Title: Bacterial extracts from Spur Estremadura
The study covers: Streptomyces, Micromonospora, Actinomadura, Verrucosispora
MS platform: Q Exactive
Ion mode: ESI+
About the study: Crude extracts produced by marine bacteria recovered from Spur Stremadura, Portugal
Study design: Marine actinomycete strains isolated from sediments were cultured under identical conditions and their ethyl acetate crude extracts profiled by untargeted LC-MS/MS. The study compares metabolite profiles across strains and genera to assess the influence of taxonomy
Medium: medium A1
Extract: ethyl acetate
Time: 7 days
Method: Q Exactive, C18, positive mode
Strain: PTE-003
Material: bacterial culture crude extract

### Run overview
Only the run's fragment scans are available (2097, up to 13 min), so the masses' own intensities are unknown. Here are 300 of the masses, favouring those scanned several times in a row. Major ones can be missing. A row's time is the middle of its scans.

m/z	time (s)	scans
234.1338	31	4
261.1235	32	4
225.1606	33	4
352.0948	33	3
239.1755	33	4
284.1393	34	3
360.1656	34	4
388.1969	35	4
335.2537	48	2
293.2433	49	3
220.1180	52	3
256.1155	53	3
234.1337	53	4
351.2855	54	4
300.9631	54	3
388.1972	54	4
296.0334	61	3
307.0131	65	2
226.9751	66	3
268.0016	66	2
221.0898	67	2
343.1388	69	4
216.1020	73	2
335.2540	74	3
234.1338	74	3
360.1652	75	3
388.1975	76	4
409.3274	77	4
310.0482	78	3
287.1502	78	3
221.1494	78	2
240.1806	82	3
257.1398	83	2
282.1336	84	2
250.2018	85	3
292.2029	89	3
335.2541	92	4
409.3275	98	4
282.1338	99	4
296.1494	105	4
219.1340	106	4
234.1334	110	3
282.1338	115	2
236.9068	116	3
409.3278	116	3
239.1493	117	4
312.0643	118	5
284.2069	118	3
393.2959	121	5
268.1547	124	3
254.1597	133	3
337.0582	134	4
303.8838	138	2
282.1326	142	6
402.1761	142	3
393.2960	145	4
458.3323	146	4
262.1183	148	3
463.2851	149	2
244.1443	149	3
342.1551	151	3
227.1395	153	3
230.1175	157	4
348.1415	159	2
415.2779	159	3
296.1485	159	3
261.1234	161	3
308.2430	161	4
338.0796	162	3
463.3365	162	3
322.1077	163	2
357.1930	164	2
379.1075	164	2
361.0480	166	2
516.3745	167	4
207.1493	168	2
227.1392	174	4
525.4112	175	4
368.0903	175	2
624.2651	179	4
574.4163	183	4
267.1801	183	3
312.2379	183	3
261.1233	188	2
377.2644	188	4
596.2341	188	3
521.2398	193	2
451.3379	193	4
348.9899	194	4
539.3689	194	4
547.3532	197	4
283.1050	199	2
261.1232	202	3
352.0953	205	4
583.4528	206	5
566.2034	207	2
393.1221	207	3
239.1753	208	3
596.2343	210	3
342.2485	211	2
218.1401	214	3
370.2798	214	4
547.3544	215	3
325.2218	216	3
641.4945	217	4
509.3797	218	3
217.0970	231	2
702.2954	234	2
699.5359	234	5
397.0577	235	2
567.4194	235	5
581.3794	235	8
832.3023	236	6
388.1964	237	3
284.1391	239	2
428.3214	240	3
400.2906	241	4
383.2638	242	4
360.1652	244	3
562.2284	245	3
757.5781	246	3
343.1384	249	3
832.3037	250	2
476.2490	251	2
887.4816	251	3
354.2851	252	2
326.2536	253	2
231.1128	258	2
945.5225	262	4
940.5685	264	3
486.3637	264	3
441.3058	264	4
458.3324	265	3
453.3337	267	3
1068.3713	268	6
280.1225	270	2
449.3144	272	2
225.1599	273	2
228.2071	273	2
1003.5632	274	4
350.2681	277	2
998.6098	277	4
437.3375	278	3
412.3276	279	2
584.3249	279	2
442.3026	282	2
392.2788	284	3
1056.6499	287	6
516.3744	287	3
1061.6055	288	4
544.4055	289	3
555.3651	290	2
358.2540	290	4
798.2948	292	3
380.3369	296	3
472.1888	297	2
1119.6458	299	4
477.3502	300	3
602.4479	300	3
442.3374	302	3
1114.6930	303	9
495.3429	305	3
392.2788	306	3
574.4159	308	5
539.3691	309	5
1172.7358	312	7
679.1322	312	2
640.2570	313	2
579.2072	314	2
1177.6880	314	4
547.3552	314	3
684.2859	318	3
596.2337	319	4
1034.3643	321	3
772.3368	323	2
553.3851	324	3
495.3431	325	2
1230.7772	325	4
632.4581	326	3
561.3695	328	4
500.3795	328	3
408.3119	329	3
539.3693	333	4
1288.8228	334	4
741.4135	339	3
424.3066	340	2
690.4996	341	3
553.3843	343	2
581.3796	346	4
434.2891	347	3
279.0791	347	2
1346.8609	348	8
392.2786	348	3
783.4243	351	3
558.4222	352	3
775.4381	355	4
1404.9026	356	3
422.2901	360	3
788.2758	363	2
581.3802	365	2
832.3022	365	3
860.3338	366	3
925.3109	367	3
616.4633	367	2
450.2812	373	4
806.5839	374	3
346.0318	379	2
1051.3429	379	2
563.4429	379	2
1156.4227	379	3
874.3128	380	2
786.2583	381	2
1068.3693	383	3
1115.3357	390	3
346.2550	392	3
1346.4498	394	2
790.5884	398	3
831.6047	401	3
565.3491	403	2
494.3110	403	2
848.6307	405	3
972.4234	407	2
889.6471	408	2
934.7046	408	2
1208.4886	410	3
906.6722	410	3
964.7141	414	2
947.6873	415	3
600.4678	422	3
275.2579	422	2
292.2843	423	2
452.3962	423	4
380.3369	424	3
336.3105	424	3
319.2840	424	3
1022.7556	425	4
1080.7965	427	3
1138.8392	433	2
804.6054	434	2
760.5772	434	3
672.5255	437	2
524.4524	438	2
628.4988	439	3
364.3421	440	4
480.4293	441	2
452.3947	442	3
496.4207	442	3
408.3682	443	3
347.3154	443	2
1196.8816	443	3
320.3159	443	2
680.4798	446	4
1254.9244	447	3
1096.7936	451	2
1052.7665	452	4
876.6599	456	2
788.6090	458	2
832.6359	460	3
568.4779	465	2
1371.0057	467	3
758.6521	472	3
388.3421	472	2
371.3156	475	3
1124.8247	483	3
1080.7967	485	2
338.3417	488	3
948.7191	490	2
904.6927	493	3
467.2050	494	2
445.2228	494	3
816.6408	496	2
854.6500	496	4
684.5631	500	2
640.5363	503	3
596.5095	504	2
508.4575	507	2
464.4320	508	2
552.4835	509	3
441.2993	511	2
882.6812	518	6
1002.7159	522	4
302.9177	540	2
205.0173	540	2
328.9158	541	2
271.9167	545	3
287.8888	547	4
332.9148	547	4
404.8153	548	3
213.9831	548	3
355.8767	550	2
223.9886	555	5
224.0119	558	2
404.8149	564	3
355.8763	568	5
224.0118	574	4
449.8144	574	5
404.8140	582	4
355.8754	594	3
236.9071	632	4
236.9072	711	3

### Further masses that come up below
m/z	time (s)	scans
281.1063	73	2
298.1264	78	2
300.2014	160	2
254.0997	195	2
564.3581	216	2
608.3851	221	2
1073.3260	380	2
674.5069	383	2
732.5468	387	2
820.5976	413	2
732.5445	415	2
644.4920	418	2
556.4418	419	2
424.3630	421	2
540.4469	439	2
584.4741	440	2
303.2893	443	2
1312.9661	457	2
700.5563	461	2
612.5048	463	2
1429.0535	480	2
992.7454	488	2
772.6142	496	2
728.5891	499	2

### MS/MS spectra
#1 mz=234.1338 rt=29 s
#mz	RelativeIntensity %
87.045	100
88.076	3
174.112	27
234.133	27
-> Tentatively 2-[2-acetyloxyethyl(2-hydroxyethyl)amino]ethyl acetate, CC(=O)OCCN(CCO)CCOC(C)=O (C10H19NO5, [M+H]+). Estimated probability 0.64. Likely class: Carboxylic acids and derivatives.
Peak assignments:
234.133 C10H20NO5+ precursor
174.112 C8H16NO3+ (C2H4O2 lost)
87.045 C4H7O2+
Chance of each structure for C10H19NO5 [M+H]+:
2-[2-acetyloxyethyl(2-hydroxyethyl)amino]ethyl acetate, CC(=O)OCCN(CCO)CCOC(C)=O: 64%
none of these: 36%

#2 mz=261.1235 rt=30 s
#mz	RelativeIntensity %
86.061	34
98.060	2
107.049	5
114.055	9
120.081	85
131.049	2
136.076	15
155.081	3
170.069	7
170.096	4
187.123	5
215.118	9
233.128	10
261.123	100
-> Level 3: C14H16N2O3 | [M+H]+ | cyclo(-L-Phe-D-6-Hyp) or isomer | O=C1C(Cc2ccccc2)NC(=O)C2(O)CCCN12 The isomer cyclo(Phe-4-Hyp) (O=C1NC(Cc2ccccc2)C(=O)N2CC(O)CC12) fits about as well. Class: Organic acids and derivatives > Carboxylic acids and derivatives.
Peak assignments:
261.123 C14H17N2O3+ precursor
215.118 C13H15N2O+ (CH2O2 lost)
187.123 C12H15N2+ (C2H2O3 lost)
170.096 C12H12N+ (C2H5NO3 lost)
131.049 C9H7O+
120.081 C8H10N+
114.055 C5H8NO2+
86.061 C4H8NO+

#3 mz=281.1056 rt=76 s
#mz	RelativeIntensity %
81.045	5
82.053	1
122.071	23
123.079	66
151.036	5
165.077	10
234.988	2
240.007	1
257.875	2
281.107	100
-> Tentatively Cc1ncc(Cn2c(C)c(CCO)sc2=O)c(N)n1 (C12H16N4O2S, [M+H]+). Estimated probability 0.65.
Peak assignments:
281.107 C12H17N4O2S+ precursor
165.077 C7H9N4O+
123.079 C6H9N3+•
122.071 C6H8N3+
81.045 C4H5N2+
Chance of each structure for C12H16N4O2S [M+H]+:
Cc1ncc(Cn2c(C)c(CCO)sc2=O)c(N)n1: 65%
none of these: 35%

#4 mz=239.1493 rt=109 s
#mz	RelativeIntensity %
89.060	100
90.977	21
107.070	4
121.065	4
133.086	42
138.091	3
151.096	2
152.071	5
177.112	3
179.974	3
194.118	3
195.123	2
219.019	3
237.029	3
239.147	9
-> [M+H]+ of C10H22O6, probably pentaethylene glycol, OCCOCCOCCOCCOCCO. Estimated probability 0.87. Likely class: Organooxygen compounds.
Peak assignments:
239.147 C10H23O6+ precursor
133.086 C6H13O3+ from *CCOCCOCCO
107.070 C4H11O3+ from *OCCOCCO
89.060 C4H9O2+ from *CCOCCO
Chance of each structure for C10H22O6 [M+H]+:
pentaethylene glycol, OCCOCCOCCOCCOCCO: 87%
none of these: 13%

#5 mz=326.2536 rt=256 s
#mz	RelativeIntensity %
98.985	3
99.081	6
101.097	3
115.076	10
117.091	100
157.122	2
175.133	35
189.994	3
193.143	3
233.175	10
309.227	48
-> [M+NH4]+ of C15H32O6; a weak lead is PPG (5), CC(O)COC(C)COC(C)COC(C)COC(C)CO or something close to it. Estimated probability 0.57. Likely class: Organooxygen compounds.
Peak assignments:
309.227 C15H33O6+ (NH3 lost)
233.175 C12H25O4+
175.133 C9H19O3+
117.091 C6H13O2+
115.076 C6H11O2+
99.081 C6H11O+
Chance of each structure for C15H32O6 [M+NH4]+:
PPG (5), CC(O)COC(C)COC(C)COC(C)COC(C)CO: 33%
OCCCOCCCOCCCOCCCOCCCO: 22%
CC(O)COCC(C)OCC(C)OCC(C)OCC(C)O (in silico): 6%
CC(O)COC(C)COCC(C)OCC(C)OCC(C)O: 4%
CC(O)COCC(C)OC(C)COCC(C)OC(C)CO: 3%
none of these: 32%

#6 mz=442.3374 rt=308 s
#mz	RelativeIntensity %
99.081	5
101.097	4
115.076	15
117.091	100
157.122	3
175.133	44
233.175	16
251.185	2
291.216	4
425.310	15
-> [M+NH4]+ of C21H44O8, probably PPG (7), CC(O)COC(C)COC(C)COC(C)COC(C)COC(C)COC(C)CO. Estimated probability 0.76. Likely class: Organooxygen compounds.
Peak assignments:
425.310 C21H45O8+ (NH3 lost)
233.175 C12H25O4+
175.133 C9H19O3+
117.091 C6H13O2+
115.076 C6H11O2+
99.081 C6H11O+
Chance of each structure for C21H44O8 [M+NH4]+:
PPG (7), CC(O)COC(C)COC(C)COC(C)COC(C)COC(C)COC(C)CO: 76%
CC(O)COCC(C)OCC(C)OCC(C)OCC(C)OCC(C)OCC(C)O: 4%
none of these: 20%

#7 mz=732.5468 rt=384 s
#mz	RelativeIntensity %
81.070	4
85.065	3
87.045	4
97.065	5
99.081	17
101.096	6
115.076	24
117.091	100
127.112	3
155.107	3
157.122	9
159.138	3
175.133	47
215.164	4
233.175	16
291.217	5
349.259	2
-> Tentatively PPG (12), CC(O)COC(C)COC(C)COC(C)COC(C)COC(C)COC(C)COC(C)COC(C)COC(C)COC(C)COC(C)CO (C36H74O13, [M+NH4]+). Estimated probability 0.53. Likely class: Organooxygen compounds.
Peak assignments:
291.217 C15H31O5+
233.175 C12H25O4+
215.164 C12H23O3+
175.133 C9H19O3+
157.122 C9H17O2+
117.091 C6H13O2+
115.076 C6H11O2+
101.096 C6H13O+
99.081 C6H11O+
97.065 C6H9O+
Chance of each structure for C36H74O13 [M+NH4]+:
PPG (12), CC(O)COC(C)COC(C)COC(C)COC(C)COC(C)COC(C)COC(C)COC(C)COC(C)COC(C)COC(C)CO: 53%
none of these: 47%

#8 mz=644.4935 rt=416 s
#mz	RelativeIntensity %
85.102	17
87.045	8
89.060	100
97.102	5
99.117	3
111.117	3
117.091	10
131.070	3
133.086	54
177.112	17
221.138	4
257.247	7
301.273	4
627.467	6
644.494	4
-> [M+NH4]+ of C32H66O11; a weak lead is CCCCCCCCCCCCOCCOCCOCCOCCOCCOCCOCCOCCOCCOCCO or something close to it. Estimated probability 0.67. Likely class: Organooxygen compounds.
Peak assignments:
644.494 C32H70NO11+ precursor
627.467 C32H67O11+ (NH3 lost)
301.273 C18H37O3+
257.247 C16H33O2+
177.112 C8H17O4+
133.086 C6H13O3+
117.091 C6H13O2+
97.102 C7H13+
89.060 C4H9O2+
87.045 C4H7O2+
85.102 C6H13+

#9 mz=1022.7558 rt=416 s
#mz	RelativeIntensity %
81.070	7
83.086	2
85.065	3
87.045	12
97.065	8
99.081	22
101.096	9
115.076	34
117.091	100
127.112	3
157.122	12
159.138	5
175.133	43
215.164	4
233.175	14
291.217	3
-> Tentatively CC(O)COC(C)COC(C)COC(C)COC(C)COC(C)COC(C)COC(C)COC(C)COC(C)COC(C)COC(C)COC(C)COC(C)COC(C)COC(C)COC(C)CO (C51H104O18, [M+NH4]+). Estimated probability 0.60.
Peak assignments:
233.175 C12H25O4+
215.164 C12H23O3+
175.133 C9H19O3+
159.138 C9H19O2+
157.122 C9H17O2+
117.091 C6H13O2+
115.076 C6H11O2+
101.096 C6H13O+
99.081 C6H11O+
97.065 C6H9O+
87.045 C4H7O2+
81.070 C6H9+
Chance of each structure for C51H104O18 [M+NH4]+:
CC(O)COC(C)COC(C)COC(C)COC(C)COC(C)COC(C)COC(C)COC(C)COC(C)COC(C)COC(C)COC(C)COC(C)COC(C)COC(C)COC(C)CO: 60%
none of these: 40%

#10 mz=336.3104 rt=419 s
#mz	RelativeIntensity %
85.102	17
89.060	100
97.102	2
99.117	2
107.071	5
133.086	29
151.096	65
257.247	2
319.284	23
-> [M+NH4]+ of C18H38O4; a weak lead is Triethylene Glycol Monododecyl Ether, CCCCCCCCCCCCOCCOCCOCCO or something close to it. Estimated probability 0.64. Likely class: Organooxygen compounds.
Peak assignments:
319.284 C18H39O4+ (NH3 lost)
151.096 C6H15O4+
107.071 C4H11O3+
85.102 C6H13+

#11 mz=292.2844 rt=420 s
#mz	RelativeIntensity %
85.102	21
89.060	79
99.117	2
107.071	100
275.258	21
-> [M+NH4]+ of C16H34O3; a weak lead is 2-(2-dodecoxyethoxy)ethanol, CCCCCCCCCCCCOCCOCCO or something close to it. Estimated probability 0.54. Likely class: Organooxygen compounds.
Peak assignments:
275.258 C16H35O3+ (NH3 lost)
107.071 C4H11O3+
85.102 C6H13+

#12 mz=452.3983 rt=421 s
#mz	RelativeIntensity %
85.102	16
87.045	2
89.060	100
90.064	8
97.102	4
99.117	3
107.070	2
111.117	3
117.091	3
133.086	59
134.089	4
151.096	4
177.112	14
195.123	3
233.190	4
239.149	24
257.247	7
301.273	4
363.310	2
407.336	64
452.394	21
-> [M+NH4]+ of C24H50O6; a weak lead is CCCCCCCCCCCCCCOCCOCCOCCOCCOCCO or something close to it. Estimated probability 0.70. Likely class: Organooxygen compounds.
Peak assignments:
452.394 C24H54NO6+ precursor
407.336 C22H47O6+ (C2H7N lost)
239.149 C10H23O6+
151.096 C6H15O4+
97.102 C7H13+
85.102 C6H13+

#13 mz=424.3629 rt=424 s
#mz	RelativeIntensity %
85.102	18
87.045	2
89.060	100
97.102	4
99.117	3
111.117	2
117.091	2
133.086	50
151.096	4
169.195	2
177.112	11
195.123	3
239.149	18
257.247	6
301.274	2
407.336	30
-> [M+NH4]+ of C22H46O6; a weak lead is Laureth-5, CCCCCCCCCCCCOCCOCCOCCOCCOCCO or something close to it. Estimated probability 0.68. Likely class: Organooxygen compounds.
Peak assignments:
407.336 C22H47O6+ (NH3 lost)
239.149 C10H23O6+
151.096 C6H15O4+
85.102 C6H13+

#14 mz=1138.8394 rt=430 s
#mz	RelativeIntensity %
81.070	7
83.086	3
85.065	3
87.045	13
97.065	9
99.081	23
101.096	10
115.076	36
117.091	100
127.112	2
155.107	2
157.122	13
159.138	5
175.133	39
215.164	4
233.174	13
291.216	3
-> Tentatively CC(O)COC(C)COC(C)COC(C)COC(C)COC(C)COC(C)COC(C)COC(C)COC(C)COC(C)COC(C)COC(C)COC(C)COC(C)COC(C)COC(C)COC(C)COC(C)CO (C57H116O20, [M+NH4]+). Estimated probability 0.62.
Peak assignments:
233.174 C12H25O4+
175.133 C9H19O3+
159.138 C9H19O2+
157.122 C9H17O2+
117.091 C6H13O2+
115.076 C6H11O2+
101.096 C6H13O+
99.081 C6H11O+
97.065 C6H9O+
87.045 C4H7O2+
81.070 C6H9+
Chance of each structure for C57H116O20 [M+NH4]+:
CC(O)COC(C)COC(C)COC(C)COC(C)COC(C)COC(C)COC(C)COC(C)COC(C)COC(C)COC(C)COC(C)COC(C)COC(C)COC(C)COC(C)COC(C)COC(C)CO: 62%
none of these: 38%

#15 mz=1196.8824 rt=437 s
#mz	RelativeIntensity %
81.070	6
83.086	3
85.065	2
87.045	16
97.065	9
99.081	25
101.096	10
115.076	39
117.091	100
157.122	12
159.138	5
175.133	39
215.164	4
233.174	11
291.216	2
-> Tentatively CC(O)COC(C)COC(C)COC(C)COC(C)COC(C)COC(C)COC(C)COC(C)COC(C)COC(C)COC(C)COC(C)COC(C)COC(C)COC(C)COC(C)COC(C)COC(C)COC(C)CO (C60H122O21, [M+NH4]+). Estimated probability 0.66.
Peak assignments:
233.174 C12H25O4+
175.133 C9H19O3+
159.138 C9H19O2+
157.122 C9H17O2+
117.091 C6H13O2+
115.076 C6H11O2+
101.096 C6H13O+
99.081 C6H11O+
97.065 C6H9O+
87.045 C4H7O2+
81.070 C6H9+
Chance of each structure for C60H122O21 [M+NH4]+:
CC(O)COC(C)COC(C)COC(C)COC(C)COC(C)COC(C)COC(C)COC(C)COC(C)COC(C)COC(C)COC(C)COC(C)COC(C)COC(C)COC(C)COC(C)COC(C)COC(C)CO: 66%
none of these: 34%

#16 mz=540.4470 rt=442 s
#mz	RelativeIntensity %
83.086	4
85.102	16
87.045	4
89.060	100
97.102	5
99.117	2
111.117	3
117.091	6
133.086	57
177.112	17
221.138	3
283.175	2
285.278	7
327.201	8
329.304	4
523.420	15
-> [M+NH4]+ of C28H58O8; a weak lead is CCCCCCCCCCCCCCOCCOCCOCCOCCOCCOCCOCCO or something close to it. Estimated probability 0.53. Likely class: Organooxygen compounds.
Peak assignments:
523.420 C28H59O8+ (NH3 lost)
327.201 C14H31O8+
285.278 C18H37O2+
117.091 C6H13O2+
97.102 C7H13+
87.045 C4H7O2+
85.102 C6H13+
83.086 C6H11+

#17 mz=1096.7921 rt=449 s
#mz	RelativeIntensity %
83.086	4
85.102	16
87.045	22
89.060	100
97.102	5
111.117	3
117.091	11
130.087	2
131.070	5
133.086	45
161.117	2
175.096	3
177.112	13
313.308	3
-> [M+NH4]+ of C54H110O20; a weak lead is CCCCCCCCCCCCCCCCOCCOCCOCCOCCOCCOCCOCCOCCOCCOCCOCCOCCOCCOCCOCCOCCOCCOCCOCCO or something close to it. Estimated probability 0.51.
Peak assignments:
177.112 C8H17O4+
133.086 C6H13O3+
131.070 C6H11O3+
117.091 C6H13O2+
97.102 C7H13+
89.060 C4H9O2+
87.045 C4H7O2+
85.102 C6H13+
83.086 C6H11+
Chance of each structure for C54H110O20 [M+NH4]+:
CCCCCCCCCCCCCCCCOCCOCCOCCOCCOCCOCCOCCOCCOCCOCCOCCOCCOCCOCCOCCOCCOCCOCCOCCO: 36%
none of these: 64%

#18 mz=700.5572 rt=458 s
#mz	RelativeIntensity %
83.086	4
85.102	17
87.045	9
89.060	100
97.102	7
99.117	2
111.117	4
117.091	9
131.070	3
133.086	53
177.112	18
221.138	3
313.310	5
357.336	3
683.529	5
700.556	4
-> [M+NH4]+ of C36H74O11; a weak lead is CCCCCCCCCCCCCCCCOCCOCCOCCOCCOCCOCCOCCOCCOCCOCCO or something close to it. Estimated probability 0.51. Likely class: Organooxygen compounds.
Peak assignments:
700.556 C36H78NO11+ precursor
683.529 C36H75O11+ (NH3 lost)
313.310 C20H41O2+
177.112 C8H17O4+
133.086 C6H13O3+
117.091 C6H13O2+
111.117 C8H15+
97.102 C7H13+
89.060 C4H9O2+
87.045 C4H7O2+
85.102 C6H13+
83.086 C6H11+

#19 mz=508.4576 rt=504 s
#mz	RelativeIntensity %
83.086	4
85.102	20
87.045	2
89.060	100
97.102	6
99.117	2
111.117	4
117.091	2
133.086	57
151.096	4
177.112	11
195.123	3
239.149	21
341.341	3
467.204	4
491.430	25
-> [M+NH4]+ of C28H58O6; a weak lead is 2-[2-[2-[2-(2-octadecoxyethoxy)ethoxy]ethoxy]ethoxy]ethanol, CCCCCCCCCCCCCCCCCCOCCOCCOCCOCCOCCO or something close to it. Estimated probability 0.60. Likely class: Organooxygen compounds.
Peak assignments:
491.430 C28H59O6+ (NH3 lost)
239.149 C10H23O6+
151.096 C6H15O4+
97.102 C7H13+
85.102 C6H13+

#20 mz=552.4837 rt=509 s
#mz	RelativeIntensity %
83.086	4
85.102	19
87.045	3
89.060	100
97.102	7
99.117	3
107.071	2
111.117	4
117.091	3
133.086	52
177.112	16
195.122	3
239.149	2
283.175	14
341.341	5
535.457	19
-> Likely CCCCCCCCCCCCCCCCCCOCCOCCOCCOCCOCCOCCO or a close isomer (C30H62O7, [M+NH4]+). Estimated probability 0.71. Likely class: Organooxygen compounds.
Peak assignments:
535.457 C30H63O7+ (NH3 lost)
283.175 C12H27O7+
97.102 C7H13+
85.102 C6H13+
83.086 C6H11+

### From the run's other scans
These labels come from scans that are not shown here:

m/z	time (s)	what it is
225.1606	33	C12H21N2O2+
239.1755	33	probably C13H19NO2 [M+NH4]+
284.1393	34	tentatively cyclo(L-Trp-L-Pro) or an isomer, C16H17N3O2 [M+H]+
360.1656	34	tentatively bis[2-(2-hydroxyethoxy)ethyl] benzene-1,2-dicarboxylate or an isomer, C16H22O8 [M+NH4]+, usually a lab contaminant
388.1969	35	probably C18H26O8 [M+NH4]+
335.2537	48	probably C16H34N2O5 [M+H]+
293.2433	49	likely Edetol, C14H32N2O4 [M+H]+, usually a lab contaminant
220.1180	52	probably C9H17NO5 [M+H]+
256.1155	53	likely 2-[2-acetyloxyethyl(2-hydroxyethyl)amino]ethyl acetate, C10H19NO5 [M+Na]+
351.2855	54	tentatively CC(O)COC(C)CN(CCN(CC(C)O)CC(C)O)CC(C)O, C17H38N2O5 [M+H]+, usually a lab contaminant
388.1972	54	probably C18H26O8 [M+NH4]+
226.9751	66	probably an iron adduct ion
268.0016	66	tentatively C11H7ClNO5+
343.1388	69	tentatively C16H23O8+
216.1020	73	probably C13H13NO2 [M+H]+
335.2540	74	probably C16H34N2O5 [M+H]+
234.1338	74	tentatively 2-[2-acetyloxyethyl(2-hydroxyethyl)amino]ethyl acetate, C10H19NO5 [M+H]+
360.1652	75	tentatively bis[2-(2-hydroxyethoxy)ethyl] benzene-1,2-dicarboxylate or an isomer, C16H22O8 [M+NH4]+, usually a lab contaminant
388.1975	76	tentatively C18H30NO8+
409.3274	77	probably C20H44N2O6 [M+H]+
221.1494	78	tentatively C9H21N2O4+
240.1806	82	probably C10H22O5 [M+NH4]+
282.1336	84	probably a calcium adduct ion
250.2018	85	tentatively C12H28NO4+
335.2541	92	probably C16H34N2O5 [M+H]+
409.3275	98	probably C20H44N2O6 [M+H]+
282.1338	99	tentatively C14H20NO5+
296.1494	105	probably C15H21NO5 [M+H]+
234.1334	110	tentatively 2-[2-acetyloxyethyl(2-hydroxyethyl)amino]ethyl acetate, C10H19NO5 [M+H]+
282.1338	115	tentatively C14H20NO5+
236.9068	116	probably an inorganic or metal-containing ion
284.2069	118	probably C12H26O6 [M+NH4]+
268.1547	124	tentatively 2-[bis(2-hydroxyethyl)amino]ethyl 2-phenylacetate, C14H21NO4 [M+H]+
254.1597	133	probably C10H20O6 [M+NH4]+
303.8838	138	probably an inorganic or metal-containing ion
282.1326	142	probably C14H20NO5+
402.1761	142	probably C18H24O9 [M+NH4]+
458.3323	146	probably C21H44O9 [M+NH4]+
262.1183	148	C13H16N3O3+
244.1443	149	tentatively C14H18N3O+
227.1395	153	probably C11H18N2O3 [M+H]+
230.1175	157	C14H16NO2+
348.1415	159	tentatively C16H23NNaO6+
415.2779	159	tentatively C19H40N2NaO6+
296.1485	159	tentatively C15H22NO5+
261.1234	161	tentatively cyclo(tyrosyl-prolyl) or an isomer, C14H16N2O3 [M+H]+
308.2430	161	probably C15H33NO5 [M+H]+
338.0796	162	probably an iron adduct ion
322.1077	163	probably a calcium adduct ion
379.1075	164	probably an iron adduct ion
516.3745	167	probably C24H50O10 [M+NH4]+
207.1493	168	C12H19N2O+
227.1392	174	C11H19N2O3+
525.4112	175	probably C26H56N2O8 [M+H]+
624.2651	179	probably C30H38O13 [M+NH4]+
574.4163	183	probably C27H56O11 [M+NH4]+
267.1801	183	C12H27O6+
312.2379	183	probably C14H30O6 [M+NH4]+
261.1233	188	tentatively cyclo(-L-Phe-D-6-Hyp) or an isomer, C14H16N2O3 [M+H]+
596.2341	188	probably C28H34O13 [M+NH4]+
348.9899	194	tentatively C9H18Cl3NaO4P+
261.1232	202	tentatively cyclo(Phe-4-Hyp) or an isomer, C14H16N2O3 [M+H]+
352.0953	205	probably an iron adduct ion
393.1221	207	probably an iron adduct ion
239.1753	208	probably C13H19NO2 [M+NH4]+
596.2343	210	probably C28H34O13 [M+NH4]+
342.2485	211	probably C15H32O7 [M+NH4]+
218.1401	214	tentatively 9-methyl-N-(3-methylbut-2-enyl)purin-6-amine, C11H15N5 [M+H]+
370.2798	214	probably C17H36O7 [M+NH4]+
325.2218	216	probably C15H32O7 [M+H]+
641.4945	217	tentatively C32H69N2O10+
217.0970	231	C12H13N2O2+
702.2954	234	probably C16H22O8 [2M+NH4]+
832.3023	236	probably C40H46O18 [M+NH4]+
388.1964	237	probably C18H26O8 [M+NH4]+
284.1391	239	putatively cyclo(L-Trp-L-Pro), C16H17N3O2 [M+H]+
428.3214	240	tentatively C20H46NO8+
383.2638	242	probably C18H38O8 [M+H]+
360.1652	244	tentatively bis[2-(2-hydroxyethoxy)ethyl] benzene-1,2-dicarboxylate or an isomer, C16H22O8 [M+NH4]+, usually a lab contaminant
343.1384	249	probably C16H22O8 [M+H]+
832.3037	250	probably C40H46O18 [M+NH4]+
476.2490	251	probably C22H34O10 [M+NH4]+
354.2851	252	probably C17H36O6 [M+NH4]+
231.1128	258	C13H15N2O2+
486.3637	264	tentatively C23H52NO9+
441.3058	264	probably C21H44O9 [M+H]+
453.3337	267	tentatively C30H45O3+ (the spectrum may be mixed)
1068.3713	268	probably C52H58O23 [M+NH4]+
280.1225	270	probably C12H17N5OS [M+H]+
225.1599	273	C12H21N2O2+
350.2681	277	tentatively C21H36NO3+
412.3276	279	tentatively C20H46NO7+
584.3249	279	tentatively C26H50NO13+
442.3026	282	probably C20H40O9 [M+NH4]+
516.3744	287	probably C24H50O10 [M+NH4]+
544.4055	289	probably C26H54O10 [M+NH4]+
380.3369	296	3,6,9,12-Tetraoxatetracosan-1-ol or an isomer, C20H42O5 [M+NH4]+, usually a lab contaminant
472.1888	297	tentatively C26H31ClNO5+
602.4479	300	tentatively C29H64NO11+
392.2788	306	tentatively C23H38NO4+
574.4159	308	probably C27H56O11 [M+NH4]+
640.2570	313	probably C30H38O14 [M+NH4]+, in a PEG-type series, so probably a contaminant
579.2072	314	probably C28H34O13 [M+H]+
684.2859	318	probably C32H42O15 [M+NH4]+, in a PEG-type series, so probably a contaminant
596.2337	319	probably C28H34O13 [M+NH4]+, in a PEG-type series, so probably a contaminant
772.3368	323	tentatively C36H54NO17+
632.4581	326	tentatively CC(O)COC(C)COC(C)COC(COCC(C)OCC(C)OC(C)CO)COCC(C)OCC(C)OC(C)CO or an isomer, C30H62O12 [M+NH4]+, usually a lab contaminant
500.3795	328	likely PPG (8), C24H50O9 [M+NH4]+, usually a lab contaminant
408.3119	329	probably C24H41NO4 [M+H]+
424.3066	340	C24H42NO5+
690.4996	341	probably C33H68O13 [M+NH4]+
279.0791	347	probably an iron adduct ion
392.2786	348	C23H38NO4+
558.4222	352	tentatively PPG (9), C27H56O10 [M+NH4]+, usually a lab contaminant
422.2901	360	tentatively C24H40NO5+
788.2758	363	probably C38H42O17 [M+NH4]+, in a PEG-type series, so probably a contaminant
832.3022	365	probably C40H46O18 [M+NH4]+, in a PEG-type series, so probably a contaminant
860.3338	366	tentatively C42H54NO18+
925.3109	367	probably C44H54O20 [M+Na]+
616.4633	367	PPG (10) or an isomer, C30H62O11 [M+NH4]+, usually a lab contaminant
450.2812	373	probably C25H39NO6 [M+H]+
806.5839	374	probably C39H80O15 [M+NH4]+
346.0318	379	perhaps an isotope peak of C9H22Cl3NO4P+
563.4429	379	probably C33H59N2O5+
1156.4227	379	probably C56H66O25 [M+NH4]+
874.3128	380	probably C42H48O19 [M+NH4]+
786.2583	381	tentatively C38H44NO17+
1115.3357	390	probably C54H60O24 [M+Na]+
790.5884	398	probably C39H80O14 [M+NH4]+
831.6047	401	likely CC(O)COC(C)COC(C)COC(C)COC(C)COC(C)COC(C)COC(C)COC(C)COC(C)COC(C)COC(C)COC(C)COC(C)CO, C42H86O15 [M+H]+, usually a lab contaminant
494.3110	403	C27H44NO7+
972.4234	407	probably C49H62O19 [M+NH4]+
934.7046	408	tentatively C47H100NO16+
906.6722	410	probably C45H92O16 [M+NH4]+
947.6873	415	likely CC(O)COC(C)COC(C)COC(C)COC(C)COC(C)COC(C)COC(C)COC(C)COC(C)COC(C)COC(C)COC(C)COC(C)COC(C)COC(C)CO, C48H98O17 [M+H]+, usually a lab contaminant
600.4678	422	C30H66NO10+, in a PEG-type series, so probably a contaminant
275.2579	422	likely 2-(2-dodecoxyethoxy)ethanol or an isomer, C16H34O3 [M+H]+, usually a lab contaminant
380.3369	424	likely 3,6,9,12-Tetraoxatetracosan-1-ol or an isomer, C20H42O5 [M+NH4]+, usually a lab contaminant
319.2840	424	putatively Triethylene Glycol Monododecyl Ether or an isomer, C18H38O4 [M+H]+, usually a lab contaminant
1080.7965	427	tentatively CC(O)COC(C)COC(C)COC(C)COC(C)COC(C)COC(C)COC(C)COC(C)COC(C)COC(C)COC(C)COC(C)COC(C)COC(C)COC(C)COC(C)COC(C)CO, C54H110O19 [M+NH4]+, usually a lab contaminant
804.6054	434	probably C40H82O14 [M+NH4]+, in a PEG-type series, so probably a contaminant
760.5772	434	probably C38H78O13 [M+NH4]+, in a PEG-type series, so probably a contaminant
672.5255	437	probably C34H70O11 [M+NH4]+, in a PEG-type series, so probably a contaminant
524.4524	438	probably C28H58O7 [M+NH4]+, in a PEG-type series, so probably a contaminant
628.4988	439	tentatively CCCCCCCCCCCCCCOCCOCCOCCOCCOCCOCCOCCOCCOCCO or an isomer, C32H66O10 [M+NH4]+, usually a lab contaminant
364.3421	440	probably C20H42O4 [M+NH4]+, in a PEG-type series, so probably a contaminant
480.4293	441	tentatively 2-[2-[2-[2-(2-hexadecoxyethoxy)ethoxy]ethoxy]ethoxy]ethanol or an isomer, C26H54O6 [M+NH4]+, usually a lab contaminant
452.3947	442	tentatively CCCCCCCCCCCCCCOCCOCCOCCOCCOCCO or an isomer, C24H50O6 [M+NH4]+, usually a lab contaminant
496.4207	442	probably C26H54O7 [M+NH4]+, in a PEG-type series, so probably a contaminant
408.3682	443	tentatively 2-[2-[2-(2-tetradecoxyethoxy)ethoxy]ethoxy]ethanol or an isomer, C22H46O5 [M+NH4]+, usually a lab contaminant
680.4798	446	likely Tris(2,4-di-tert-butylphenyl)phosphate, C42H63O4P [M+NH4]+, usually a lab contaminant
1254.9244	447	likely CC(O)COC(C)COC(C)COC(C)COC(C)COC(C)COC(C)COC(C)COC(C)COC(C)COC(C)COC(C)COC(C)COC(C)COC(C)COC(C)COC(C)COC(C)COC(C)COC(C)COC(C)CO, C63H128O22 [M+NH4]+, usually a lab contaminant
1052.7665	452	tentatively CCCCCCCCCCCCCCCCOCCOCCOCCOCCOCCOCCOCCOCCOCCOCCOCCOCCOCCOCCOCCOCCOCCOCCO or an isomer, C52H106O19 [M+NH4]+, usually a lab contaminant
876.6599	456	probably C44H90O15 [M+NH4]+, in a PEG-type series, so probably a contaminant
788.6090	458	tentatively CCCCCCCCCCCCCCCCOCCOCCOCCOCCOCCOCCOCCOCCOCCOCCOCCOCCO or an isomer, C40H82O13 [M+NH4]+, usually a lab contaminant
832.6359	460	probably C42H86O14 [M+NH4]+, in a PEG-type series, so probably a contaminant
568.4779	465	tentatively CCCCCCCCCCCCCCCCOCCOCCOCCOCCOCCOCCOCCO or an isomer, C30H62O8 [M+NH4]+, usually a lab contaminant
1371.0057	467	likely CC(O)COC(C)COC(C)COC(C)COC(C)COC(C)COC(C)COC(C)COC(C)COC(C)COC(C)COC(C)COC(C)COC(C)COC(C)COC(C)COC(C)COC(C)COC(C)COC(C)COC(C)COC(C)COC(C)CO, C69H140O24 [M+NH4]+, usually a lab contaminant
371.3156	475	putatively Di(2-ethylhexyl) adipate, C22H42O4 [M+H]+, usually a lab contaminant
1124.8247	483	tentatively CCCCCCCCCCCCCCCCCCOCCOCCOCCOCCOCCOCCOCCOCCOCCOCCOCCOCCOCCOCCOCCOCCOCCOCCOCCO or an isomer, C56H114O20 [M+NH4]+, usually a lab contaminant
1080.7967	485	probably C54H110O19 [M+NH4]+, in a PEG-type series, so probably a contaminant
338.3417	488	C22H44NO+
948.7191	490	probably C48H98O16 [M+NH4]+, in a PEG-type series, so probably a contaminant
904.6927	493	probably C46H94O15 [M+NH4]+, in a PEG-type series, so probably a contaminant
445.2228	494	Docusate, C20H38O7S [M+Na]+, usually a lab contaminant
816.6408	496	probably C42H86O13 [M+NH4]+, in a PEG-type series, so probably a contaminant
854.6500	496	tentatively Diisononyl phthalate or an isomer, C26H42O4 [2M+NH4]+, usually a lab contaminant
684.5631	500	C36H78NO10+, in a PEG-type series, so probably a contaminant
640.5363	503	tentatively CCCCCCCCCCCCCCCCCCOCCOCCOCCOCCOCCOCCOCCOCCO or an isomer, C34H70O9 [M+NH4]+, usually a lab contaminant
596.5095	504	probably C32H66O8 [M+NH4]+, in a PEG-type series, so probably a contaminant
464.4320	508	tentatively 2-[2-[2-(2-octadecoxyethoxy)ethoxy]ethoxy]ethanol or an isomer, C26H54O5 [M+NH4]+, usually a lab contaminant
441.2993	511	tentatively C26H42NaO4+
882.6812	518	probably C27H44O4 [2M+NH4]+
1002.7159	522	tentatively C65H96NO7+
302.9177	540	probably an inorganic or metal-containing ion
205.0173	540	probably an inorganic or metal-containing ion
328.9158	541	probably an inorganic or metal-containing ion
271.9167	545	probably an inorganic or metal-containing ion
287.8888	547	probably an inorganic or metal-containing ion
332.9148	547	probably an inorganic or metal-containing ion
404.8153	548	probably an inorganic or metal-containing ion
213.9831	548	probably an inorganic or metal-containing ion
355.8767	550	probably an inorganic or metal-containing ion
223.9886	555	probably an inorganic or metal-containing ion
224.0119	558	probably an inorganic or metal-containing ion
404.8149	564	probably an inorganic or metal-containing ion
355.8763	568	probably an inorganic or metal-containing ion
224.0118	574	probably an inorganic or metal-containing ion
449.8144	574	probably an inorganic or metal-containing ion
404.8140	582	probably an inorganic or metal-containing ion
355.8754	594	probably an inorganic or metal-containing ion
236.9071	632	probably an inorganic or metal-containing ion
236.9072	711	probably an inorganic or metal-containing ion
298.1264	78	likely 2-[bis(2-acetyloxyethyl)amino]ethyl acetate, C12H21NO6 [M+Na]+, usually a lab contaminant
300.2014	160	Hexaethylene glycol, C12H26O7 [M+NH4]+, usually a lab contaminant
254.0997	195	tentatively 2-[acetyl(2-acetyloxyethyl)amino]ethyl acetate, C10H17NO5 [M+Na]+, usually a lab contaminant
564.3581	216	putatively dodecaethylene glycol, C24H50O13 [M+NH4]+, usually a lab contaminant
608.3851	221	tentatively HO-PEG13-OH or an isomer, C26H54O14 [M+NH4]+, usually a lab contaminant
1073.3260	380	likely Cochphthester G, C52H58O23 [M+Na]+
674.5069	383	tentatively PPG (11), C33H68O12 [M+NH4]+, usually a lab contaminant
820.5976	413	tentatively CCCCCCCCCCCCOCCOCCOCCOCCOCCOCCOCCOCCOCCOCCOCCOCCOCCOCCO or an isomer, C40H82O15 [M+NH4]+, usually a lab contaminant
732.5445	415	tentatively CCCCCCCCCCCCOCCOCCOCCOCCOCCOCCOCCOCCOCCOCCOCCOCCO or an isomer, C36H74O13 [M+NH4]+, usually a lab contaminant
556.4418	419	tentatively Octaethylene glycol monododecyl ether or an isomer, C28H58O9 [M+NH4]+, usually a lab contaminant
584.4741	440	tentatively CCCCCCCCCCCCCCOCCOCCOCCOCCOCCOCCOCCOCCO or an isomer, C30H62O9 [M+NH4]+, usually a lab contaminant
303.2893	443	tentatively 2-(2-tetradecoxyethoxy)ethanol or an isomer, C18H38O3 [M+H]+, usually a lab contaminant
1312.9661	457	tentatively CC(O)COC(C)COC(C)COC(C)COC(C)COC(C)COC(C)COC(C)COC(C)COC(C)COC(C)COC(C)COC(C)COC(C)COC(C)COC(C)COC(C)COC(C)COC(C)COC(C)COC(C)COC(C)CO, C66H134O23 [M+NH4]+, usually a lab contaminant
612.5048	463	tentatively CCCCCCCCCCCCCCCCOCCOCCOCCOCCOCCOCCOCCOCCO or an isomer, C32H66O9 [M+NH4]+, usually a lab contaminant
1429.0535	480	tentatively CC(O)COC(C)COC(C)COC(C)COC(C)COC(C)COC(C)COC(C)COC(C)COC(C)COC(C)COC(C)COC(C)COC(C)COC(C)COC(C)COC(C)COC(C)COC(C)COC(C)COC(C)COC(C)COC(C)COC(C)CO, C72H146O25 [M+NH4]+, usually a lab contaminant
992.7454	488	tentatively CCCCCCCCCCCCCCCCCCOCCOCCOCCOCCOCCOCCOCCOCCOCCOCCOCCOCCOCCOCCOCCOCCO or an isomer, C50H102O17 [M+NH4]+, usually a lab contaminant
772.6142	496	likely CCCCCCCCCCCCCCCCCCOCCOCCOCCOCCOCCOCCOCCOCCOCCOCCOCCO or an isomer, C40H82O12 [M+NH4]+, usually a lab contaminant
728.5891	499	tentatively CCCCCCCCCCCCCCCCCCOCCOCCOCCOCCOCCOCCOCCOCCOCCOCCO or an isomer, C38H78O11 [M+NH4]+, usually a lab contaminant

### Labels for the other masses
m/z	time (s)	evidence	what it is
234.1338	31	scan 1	tentatively 2-[2-acetyloxyethyl(2-hydroxyethyl)amino]ethyl acetate, C10H19NO5 [M+H]+
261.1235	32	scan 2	tentatively cyclo(-L-Phe-D-6-Hyp) or an isomer, C14H16N2O3 [M+H]+
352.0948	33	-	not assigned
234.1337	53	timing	probably [M+H]+ of the molecule that gives 256.1155 (C10H19NO5)
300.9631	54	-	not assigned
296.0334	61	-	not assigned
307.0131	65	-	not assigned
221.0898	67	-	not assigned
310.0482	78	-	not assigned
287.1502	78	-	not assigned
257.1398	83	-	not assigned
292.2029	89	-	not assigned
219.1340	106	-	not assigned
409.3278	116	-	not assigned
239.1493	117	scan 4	likely pentaethylene glycol, C10H22O6 [M+H]+, usually a lab contaminant
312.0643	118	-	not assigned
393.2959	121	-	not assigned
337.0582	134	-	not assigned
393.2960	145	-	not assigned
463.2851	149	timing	probably [M+Na]+ of the molecule that gives 458.3323 (C21H44O9)
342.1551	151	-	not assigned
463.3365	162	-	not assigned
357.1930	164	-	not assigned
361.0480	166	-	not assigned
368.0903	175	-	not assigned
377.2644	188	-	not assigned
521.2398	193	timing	probably [2M+H]+ of the molecule that gives 261.1233 (tentatively cyclo(-L-Phe-D-6-Hyp) or an isomer)
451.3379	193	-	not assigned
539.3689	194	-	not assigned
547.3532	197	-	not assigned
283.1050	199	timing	probably [M+Na]+ of the molecule that gives 261.1232 (tentatively cyclo(Phe-4-Hyp) or an isomer)
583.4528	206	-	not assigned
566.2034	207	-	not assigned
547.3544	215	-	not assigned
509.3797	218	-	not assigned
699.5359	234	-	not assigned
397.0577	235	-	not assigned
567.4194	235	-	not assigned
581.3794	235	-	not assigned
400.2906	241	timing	probably [M+NH4]+ of the molecule that gives 383.2638 (C18H38O8)
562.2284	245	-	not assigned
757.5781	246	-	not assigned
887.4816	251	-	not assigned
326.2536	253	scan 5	tentatively PPG (5) or an isomer, C15H32O6 [M+NH4]+, usually a lab contaminant
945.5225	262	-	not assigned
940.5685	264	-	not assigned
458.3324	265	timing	probably [M+NH4]+ of the molecule that gives 441.3058 (C21H44O9)
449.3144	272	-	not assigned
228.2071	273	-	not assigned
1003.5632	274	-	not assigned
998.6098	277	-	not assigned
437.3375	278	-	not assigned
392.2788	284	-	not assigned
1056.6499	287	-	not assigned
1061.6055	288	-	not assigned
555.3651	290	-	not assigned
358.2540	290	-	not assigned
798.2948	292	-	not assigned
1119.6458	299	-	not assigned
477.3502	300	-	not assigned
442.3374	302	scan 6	likely PPG (7), C21H44O8 [M+NH4]+, usually a lab contaminant
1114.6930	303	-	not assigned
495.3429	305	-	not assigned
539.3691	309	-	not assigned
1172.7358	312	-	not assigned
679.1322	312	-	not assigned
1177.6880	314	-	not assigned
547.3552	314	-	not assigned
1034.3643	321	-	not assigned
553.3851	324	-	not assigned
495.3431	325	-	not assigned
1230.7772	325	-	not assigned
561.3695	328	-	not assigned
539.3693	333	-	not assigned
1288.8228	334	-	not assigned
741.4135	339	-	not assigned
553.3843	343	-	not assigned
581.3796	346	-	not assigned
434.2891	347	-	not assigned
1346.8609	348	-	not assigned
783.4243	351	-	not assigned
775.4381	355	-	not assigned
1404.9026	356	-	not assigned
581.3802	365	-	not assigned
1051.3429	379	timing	probably [M+H]+ of the molecule that gives 1073.3260 (likely Cochphthester G)
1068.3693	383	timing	probably [M+NH4]+ of the molecule that gives 1073.3260 (likely Cochphthester G)
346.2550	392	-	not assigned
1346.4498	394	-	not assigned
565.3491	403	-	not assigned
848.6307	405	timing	probably [M+NH4]+ of the molecule that gives 831.6047 (C42H86O15), usually a lab contaminant
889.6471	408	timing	probably [M+H]+ of the molecule that gives 906.6722 (C45H92O16)
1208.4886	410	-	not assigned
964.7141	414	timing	probably [M+NH4]+ of the molecule that gives 947.6873 (C48H98O17), usually a lab contaminant
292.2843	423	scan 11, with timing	probably [M+NH4]+ of the molecule that gives 275.2579 (likely 2-(2-dodecoxyethoxy)ethanol or an isomer), usually a lab contaminant
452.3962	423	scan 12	tentatively CCCCCCCCCCCCCCOCCOCCOCCOCCOCCO or an isomer, C24H50O6 [M+NH4]+, usually a lab contaminant
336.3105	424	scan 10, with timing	probably [M+NH4]+ of the molecule that gives 319.2840 (putatively Triethylene Glycol Monododecyl Ether or an isomer), usually a lab contaminant
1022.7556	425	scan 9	tentatively CC(O)COC(C)COC(C)COC(C)COC(C)COC(C)COC(C)COC(C)COC(C)COC(C)COC(C)COC(C)COC(C)COC(C)COC(C)COC(C)COC(C)CO, C51H104O18 [M+NH4]+, usually a lab contaminant
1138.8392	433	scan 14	tentatively CC(O)COC(C)COC(C)COC(C)COC(C)COC(C)COC(C)COC(C)COC(C)COC(C)COC(C)COC(C)COC(C)COC(C)COC(C)COC(C)COC(C)COC(C)COC(C)CO, C57H116O20 [M+NH4]+, usually a lab contaminant
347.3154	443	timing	probably [M+H]+ of the molecule that gives 364.3421 (C20H42O4), in a PEG-type series, so probably a contaminant
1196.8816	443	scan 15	tentatively CC(O)COC(C)COC(C)COC(C)COC(C)COC(C)COC(C)COC(C)COC(C)COC(C)COC(C)COC(C)COC(C)COC(C)COC(C)COC(C)COC(C)COC(C)COC(C)COC(C)CO, C60H122O21 [M+NH4]+, usually a lab contaminant
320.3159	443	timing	probably [M+NH4]+ of the molecule that gives 303.2893 (tentatively 2-(2-tetradecoxyethoxy)ethanol or an isomer), usually a lab contaminant
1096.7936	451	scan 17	tentatively CCCCCCCCCCCCCCCCOCCOCCOCCOCCOCCOCCOCCOCCOCCOCCOCCOCCOCCOCCOCCOCCOCCOCCOCCO or an isomer, C54H110O20 [M+NH4]+, usually a lab contaminant
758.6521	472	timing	probably [2M+NH4]+ of the molecule that gives 371.3156 (putatively Di(2-ethylhexyl) adipate), usually a lab contaminant
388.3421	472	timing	probably [M+NH4]+ of the molecule that gives 371.3156 (putatively Di(2-ethylhexyl) adipate), usually a lab contaminant
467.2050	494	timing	probably [M+2Na-H]+ of the molecule that gives 445.2228 (Docusate), usually a lab contaminant
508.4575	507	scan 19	tentatively 2-[2-[2-[2-(2-octadecoxyethoxy)ethoxy]ethoxy]ethoxy]ethanol or an isomer, C28H58O6 [M+NH4]+, usually a lab contaminant
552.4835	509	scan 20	likely CCCCCCCCCCCCCCCCCCOCCOCCOCCOCCOCCOCCO or an isomer, C30H62O7 [M+NH4]+, usually a lab contaminant
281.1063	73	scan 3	tentatively Cc1ncc(Cn2c(C)c(CCO)sc2=O)c(N)n1, C12H16N4O2S [M+H]+
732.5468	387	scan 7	tentatively PPG (12), C36H74O13 [M+NH4]+, usually a lab contaminant
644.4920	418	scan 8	tentatively CCCCCCCCCCCCOCCOCCOCCOCCOCCOCCOCCOCCOCCOCCO or an isomer, C32H66O11 [M+NH4]+, usually a lab contaminant
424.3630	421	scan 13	tentatively Laureth-5 or an isomer, C22H46O6 [M+NH4]+, usually a lab contaminant
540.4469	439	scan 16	tentatively CCCCCCCCCCCCCCOCCOCCOCCOCCOCCOCCOCCO or an isomer, C28H58O8 [M+NH4]+, usually a lab contaminant
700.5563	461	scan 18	tentatively CCCCCCCCCCCCCCCCOCCOCCOCCOCCOCCOCCOCCOCCOCCOCCO or an isomer, C36H74O11 [M+NH4]+, usually a lab contaminant

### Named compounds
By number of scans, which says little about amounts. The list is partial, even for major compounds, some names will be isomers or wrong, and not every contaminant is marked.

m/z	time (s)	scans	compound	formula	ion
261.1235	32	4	tentatively cyclo(-L-Phe-D-6-Hyp) or an isomer	C14H16N2O3	[M+H]+
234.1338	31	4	tentatively 2-[2-acetyloxyethyl(2-hydroxyethyl)amino]ethyl acetate	C10H19NO5	[M+H]+
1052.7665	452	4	tentatively CCCCCCCCCCCCCCCCOCCOCCOCCOCCOCCOCCOCCOCCOCCOCCOCCOCCOCCOCCOCCOCCOCCOCCO or an isomer, usually a lab contaminant	C52H106O19	[M+NH4]+
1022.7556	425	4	tentatively CC(O)COC(C)COC(C)COC(C)COC(C)COC(C)COC(C)COC(C)COC(C)COC(C)COC(C)COC(C)COC(C)COC(C)COC(C)COC(C)COC(C)CO, usually a lab contaminant	C51H104O18	[M+NH4]+
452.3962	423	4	tentatively CCCCCCCCCCCCCCOCCOCCOCCOCCOCCO or an isomer, usually a lab contaminant	C24H50O6	[M+NH4]+
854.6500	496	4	tentatively Diisononyl phthalate or an isomer, usually a lab contaminant	C26H42O4	[2M+NH4]+
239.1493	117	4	likely pentaethylene glycol, usually a lab contaminant	C10H22O6	[M+H]+
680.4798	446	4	likely Tris(2,4-di-tert-butylphenyl)phosphate, usually a lab contaminant	C42H63O4P	[M+NH4]+
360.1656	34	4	tentatively bis[2-(2-hydroxyethoxy)ethyl] benzene-1,2-dicarboxylate or an isomer, usually a lab contaminant	C16H22O8	[M+NH4]+
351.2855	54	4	tentatively CC(O)COC(C)CN(CCN(CC(C)O)CC(C)O)CC(C)O, usually a lab contaminant	C17H38N2O5	[M+H]+
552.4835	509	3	likely CCCCCCCCCCCCCCCCCCOCCOCCOCCOCCOCCOCCO or an isomer, usually a lab contaminant	C30H62O7	[M+NH4]+
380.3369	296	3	3,6,9,12-Tetraoxatetracosan-1-ol or an isomer, usually a lab contaminant	C20H42O5	[M+NH4]+
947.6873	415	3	likely CC(O)COC(C)COC(C)COC(C)COC(C)COC(C)COC(C)COC(C)COC(C)COC(C)COC(C)COC(C)COC(C)COC(C)COC(C)COC(C)CO, usually a lab contaminant	C48H98O17	[M+H]+
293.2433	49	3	likely Edetol, usually a lab contaminant	C14H32N2O4	[M+H]+
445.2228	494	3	Docusate, usually a lab contaminant	C20H38O7S	[M+Na]+
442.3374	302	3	likely PPG (7), usually a lab contaminant	C21H44O8	[M+NH4]+
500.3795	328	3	likely PPG (8), usually a lab contaminant	C24H50O9	[M+NH4]+
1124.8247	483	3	tentatively CCCCCCCCCCCCCCCCCCOCCOCCOCCOCCOCCOCCOCCOCCOCCOCCOCCOCCOCCOCCOCCOCCOCCOCCOCCO or an isomer, usually a lab contaminant	C56H114O20	[M+NH4]+
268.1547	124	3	tentatively 2-[bis(2-hydroxyethyl)amino]ethyl 2-phenylacetate	C14H21NO4	[M+H]+
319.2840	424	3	putatively Triethylene Glycol Monododecyl Ether or an isomer, usually a lab contaminant	C18H38O4	[M+H]+
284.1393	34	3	tentatively cyclo(L-Trp-L-Pro) or an isomer	C16H17N3O2	[M+H]+
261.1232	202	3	tentatively cyclo(Phe-4-Hyp) or an isomer	C14H16N2O3	[M+H]+
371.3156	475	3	putatively Di(2-ethylhexyl) adipate, usually a lab contaminant	C22H42O4	[M+H]+
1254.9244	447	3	likely CC(O)COC(C)COC(C)COC(C)COC(C)COC(C)COC(C)COC(C)COC(C)COC(C)COC(C)COC(C)COC(C)COC(C)COC(C)COC(C)COC(C)COC(C)COC(C)COC(C)COC(C)CO, usually a lab contaminant	C63H128O22	[M+NH4]+
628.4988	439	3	tentatively CCCCCCCCCCCCCCOCCOCCOCCOCCOCCOCCOCCOCCOCCO or an isomer, usually a lab contaminant	C32H66O10	[M+NH4]+
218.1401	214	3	tentatively 9-methyl-N-(3-methylbut-2-enyl)purin-6-amine	C11H15N5	[M+H]+
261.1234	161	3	tentatively cyclo(tyrosyl-prolyl) or an isomer	C14H16N2O3	[M+H]+
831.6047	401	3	likely CC(O)COC(C)COC(C)COC(C)COC(C)COC(C)COC(C)COC(C)COC(C)COC(C)COC(C)COC(C)COC(C)COC(C)CO, usually a lab contaminant	C42H86O15	[M+H]+
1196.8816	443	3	tentatively CC(O)COC(C)COC(C)COC(C)COC(C)COC(C)COC(C)COC(C)COC(C)COC(C)COC(C)COC(C)COC(C)COC(C)COC(C)COC(C)COC(C)COC(C)COC(C)COC(C)CO, usually a lab contaminant	C60H122O21	[M+NH4]+
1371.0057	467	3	likely CC(O)COC(C)COC(C)COC(C)COC(C)COC(C)COC(C)COC(C)COC(C)COC(C)COC(C)COC(C)COC(C)COC(C)COC(C)COC(C)COC(C)COC(C)COC(C)COC(C)COC(C)COC(C)COC(C)CO, usually a lab contaminant	C69H140O24	[M+NH4]+
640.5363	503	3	tentatively CCCCCCCCCCCCCCCCCCOCCOCCOCCOCCOCCOCCOCCOCCO or an isomer, usually a lab contaminant	C34H70O9	[M+NH4]+
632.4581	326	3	tentatively CC(O)COC(C)COC(C)COC(COCC(C)OCC(C)OC(C)CO)COCC(C)OCC(C)OC(C)CO or an isomer, usually a lab contaminant	C30H62O12	[M+NH4]+
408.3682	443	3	tentatively 2-[2-[2-(2-tetradecoxyethoxy)ethoxy]ethoxy]ethanol or an isomer, usually a lab contaminant	C22H46O5	[M+NH4]+
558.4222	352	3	tentatively PPG (9), usually a lab contaminant	C27H56O10	[M+NH4]+
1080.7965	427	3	tentatively CC(O)COC(C)COC(C)COC(C)COC(C)COC(C)COC(C)COC(C)COC(C)COC(C)COC(C)COC(C)COC(C)COC(C)COC(C)COC(C)COC(C)COC(C)CO, usually a lab contaminant	C54H110O19	[M+NH4]+
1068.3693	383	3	likely Cochphthester G	C52H58O23	probably [M+NH4]+
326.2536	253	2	tentatively PPG (5) or an isomer, usually a lab contaminant	C15H32O6	[M+NH4]+
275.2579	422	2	likely 2-(2-dodecoxyethoxy)ethanol or an isomer, usually a lab contaminant	C16H34O3	[M+H]+
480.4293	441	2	tentatively 2-[2-[2-[2-(2-hexadecoxyethoxy)ethoxy]ethoxy]ethoxy]ethanol or an isomer, usually a lab contaminant	C26H54O6	[M+NH4]+
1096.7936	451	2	tentatively CCCCCCCCCCCCCCCCOCCOCCOCCOCCOCCOCCOCCOCCOCCOCCOCCOCCOCCOCCOCCOCCOCCOCCOCCO or an isomer, usually a lab contaminant	C54H110O20	[M+NH4]+
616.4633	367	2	PPG (10) or an isomer, usually a lab contaminant	C30H62O11	[M+NH4]+
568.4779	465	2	tentatively CCCCCCCCCCCCCCCCOCCOCCOCCOCCOCCOCCOCCO or an isomer, usually a lab contaminant	C30H62O8	[M+NH4]+
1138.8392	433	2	tentatively CC(O)COC(C)COC(C)COC(C)COC(C)COC(C)COC(C)COC(C)COC(C)COC(C)COC(C)COC(C)COC(C)COC(C)COC(C)COC(C)COC(C)COC(C)COC(C)CO, usually a lab contaminant	C57H116O20	[M+NH4]+
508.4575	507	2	tentatively 2-[2-[2-[2-(2-octadecoxyethoxy)ethoxy]ethoxy]ethoxy]ethanol or an isomer, usually a lab contaminant	C28H58O6	[M+NH4]+
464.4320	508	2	tentatively 2-[2-[2-(2-octadecoxyethoxy)ethoxy]ethoxy]ethanol or an isomer, usually a lab contaminant	C26H54O5	[M+NH4]+
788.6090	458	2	tentatively CCCCCCCCCCCCCCCCOCCOCCOCCOCCOCCOCCOCCOCCOCCOCCOCCOCCO or an isomer, usually a lab contaminant	C40H82O13	[M+NH4]+
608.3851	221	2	tentatively HO-PEG13-OH or an isomer, usually a lab contaminant	C26H54O14	[M+NH4]+
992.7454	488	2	tentatively CCCCCCCCCCCCCCCCCCOCCOCCOCCOCCOCCOCCOCCOCCOCCOCCOCCOCCOCCOCCOCCOCCO or an isomer, usually a lab contaminant	C50H102O17	[M+NH4]+
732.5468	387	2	tentatively PPG (12), usually a lab contaminant	C36H74O13	[M+NH4]+
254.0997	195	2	tentatively 2-[acetyl(2-acetyloxyethyl)amino]ethyl acetate, usually a lab contaminant	C10H17NO5	[M+Na]+
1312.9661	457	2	tentatively CC(O)COC(C)COC(C)COC(C)COC(C)COC(C)COC(C)COC(C)COC(C)COC(C)COC(C)COC(C)COC(C)COC(C)COC(C)COC(C)COC(C)COC(C)COC(C)COC(C)COC(C)COC(C)CO, usually a lab contaminant	C66H134O23	[M+NH4]+
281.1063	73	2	tentatively Cc1ncc(Cn2c(C)c(CCO)sc2=O)c(N)n1	C12H16N4O2S	[M+H]+
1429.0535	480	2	tentatively CC(O)COC(C)COC(C)COC(C)COC(C)COC(C)COC(C)COC(C)COC(C)COC(C)COC(C)COC(C)COC(C)COC(C)COC(C)COC(C)COC(C)COC(C)COC(C)COC(C)COC(C)COC(C)COC(C)COC(C)CO, usually a lab contaminant	C72H146O25	[M+NH4]+
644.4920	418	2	tentatively CCCCCCCCCCCCOCCOCCOCCOCCOCCOCCOCCOCCOCCOCCO or an isomer, usually a lab contaminant	C32H66O11	[M+NH4]+
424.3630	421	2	tentatively Laureth-5 or an isomer, usually a lab contaminant	C22H46O6	[M+NH4]+
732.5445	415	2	tentatively CCCCCCCCCCCCOCCOCCOCCOCCOCCOCCOCCOCCOCCOCCOCCOCCO or an isomer, usually a lab contaminant	C36H74O13	[M+NH4]+
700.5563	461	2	tentatively CCCCCCCCCCCCCCCCOCCOCCOCCOCCOCCOCCOCCOCCOCCOCCO or an isomer, usually a lab contaminant	C36H74O11	[M+NH4]+
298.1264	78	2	likely 2-[bis(2-acetyloxyethyl)amino]ethyl acetate, usually a lab contaminant	C12H21NO6	[M+Na]+
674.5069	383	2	tentatively PPG (11), usually a lab contaminant	C33H68O12	[M+NH4]+
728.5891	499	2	tentatively CCCCCCCCCCCCCCCCCCOCCOCCOCCOCCOCCOCCOCCOCCOCCOCCO or an isomer, usually a lab contaminant	C38H78O11	[M+NH4]+
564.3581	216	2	putatively dodecaethylene glycol, usually a lab contaminant	C24H50O13	[M+NH4]+
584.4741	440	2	tentatively CCCCCCCCCCCCCCOCCOCCOCCOCCOCCOCCOCCOCCO or an isomer, usually a lab contaminant	C30H62O9	[M+NH4]+
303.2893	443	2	tentatively 2-(2-tetradecoxyethoxy)ethanol or an isomer, usually a lab contaminant	C18H38O3	[M+H]+
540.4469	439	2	tentatively CCCCCCCCCCCCCCOCCOCCOCCOCCOCCOCCOCCO or an isomer, usually a lab contaminant	C28H58O8	[M+NH4]+
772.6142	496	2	likely CCCCCCCCCCCCCCCCCCOCCOCCOCCOCCOCCOCCOCCOCCOCCOCCOCCO or an isomer, usually a lab contaminant	C40H82O12	[M+NH4]+
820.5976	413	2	tentatively CCCCCCCCCCCCOCCOCCOCCOCCOCCOCCOCCOCCOCCOCCOCCOCCOCCOCCO or an isomer, usually a lab contaminant	C40H82O15	[M+NH4]+
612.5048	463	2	tentatively CCCCCCCCCCCCCCCCOCCOCCOCCOCCOCCOCCOCCOCCO or an isomer, usually a lab contaminant	C32H66O9	[M+NH4]+
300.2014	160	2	Hexaethylene glycol, usually a lab contaminant	C12H26O7	[M+NH4]+
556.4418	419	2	tentatively Octaethylene glycol monododecyl ether or an isomer, usually a lab contaminant	C28H58O9	[M+NH4]+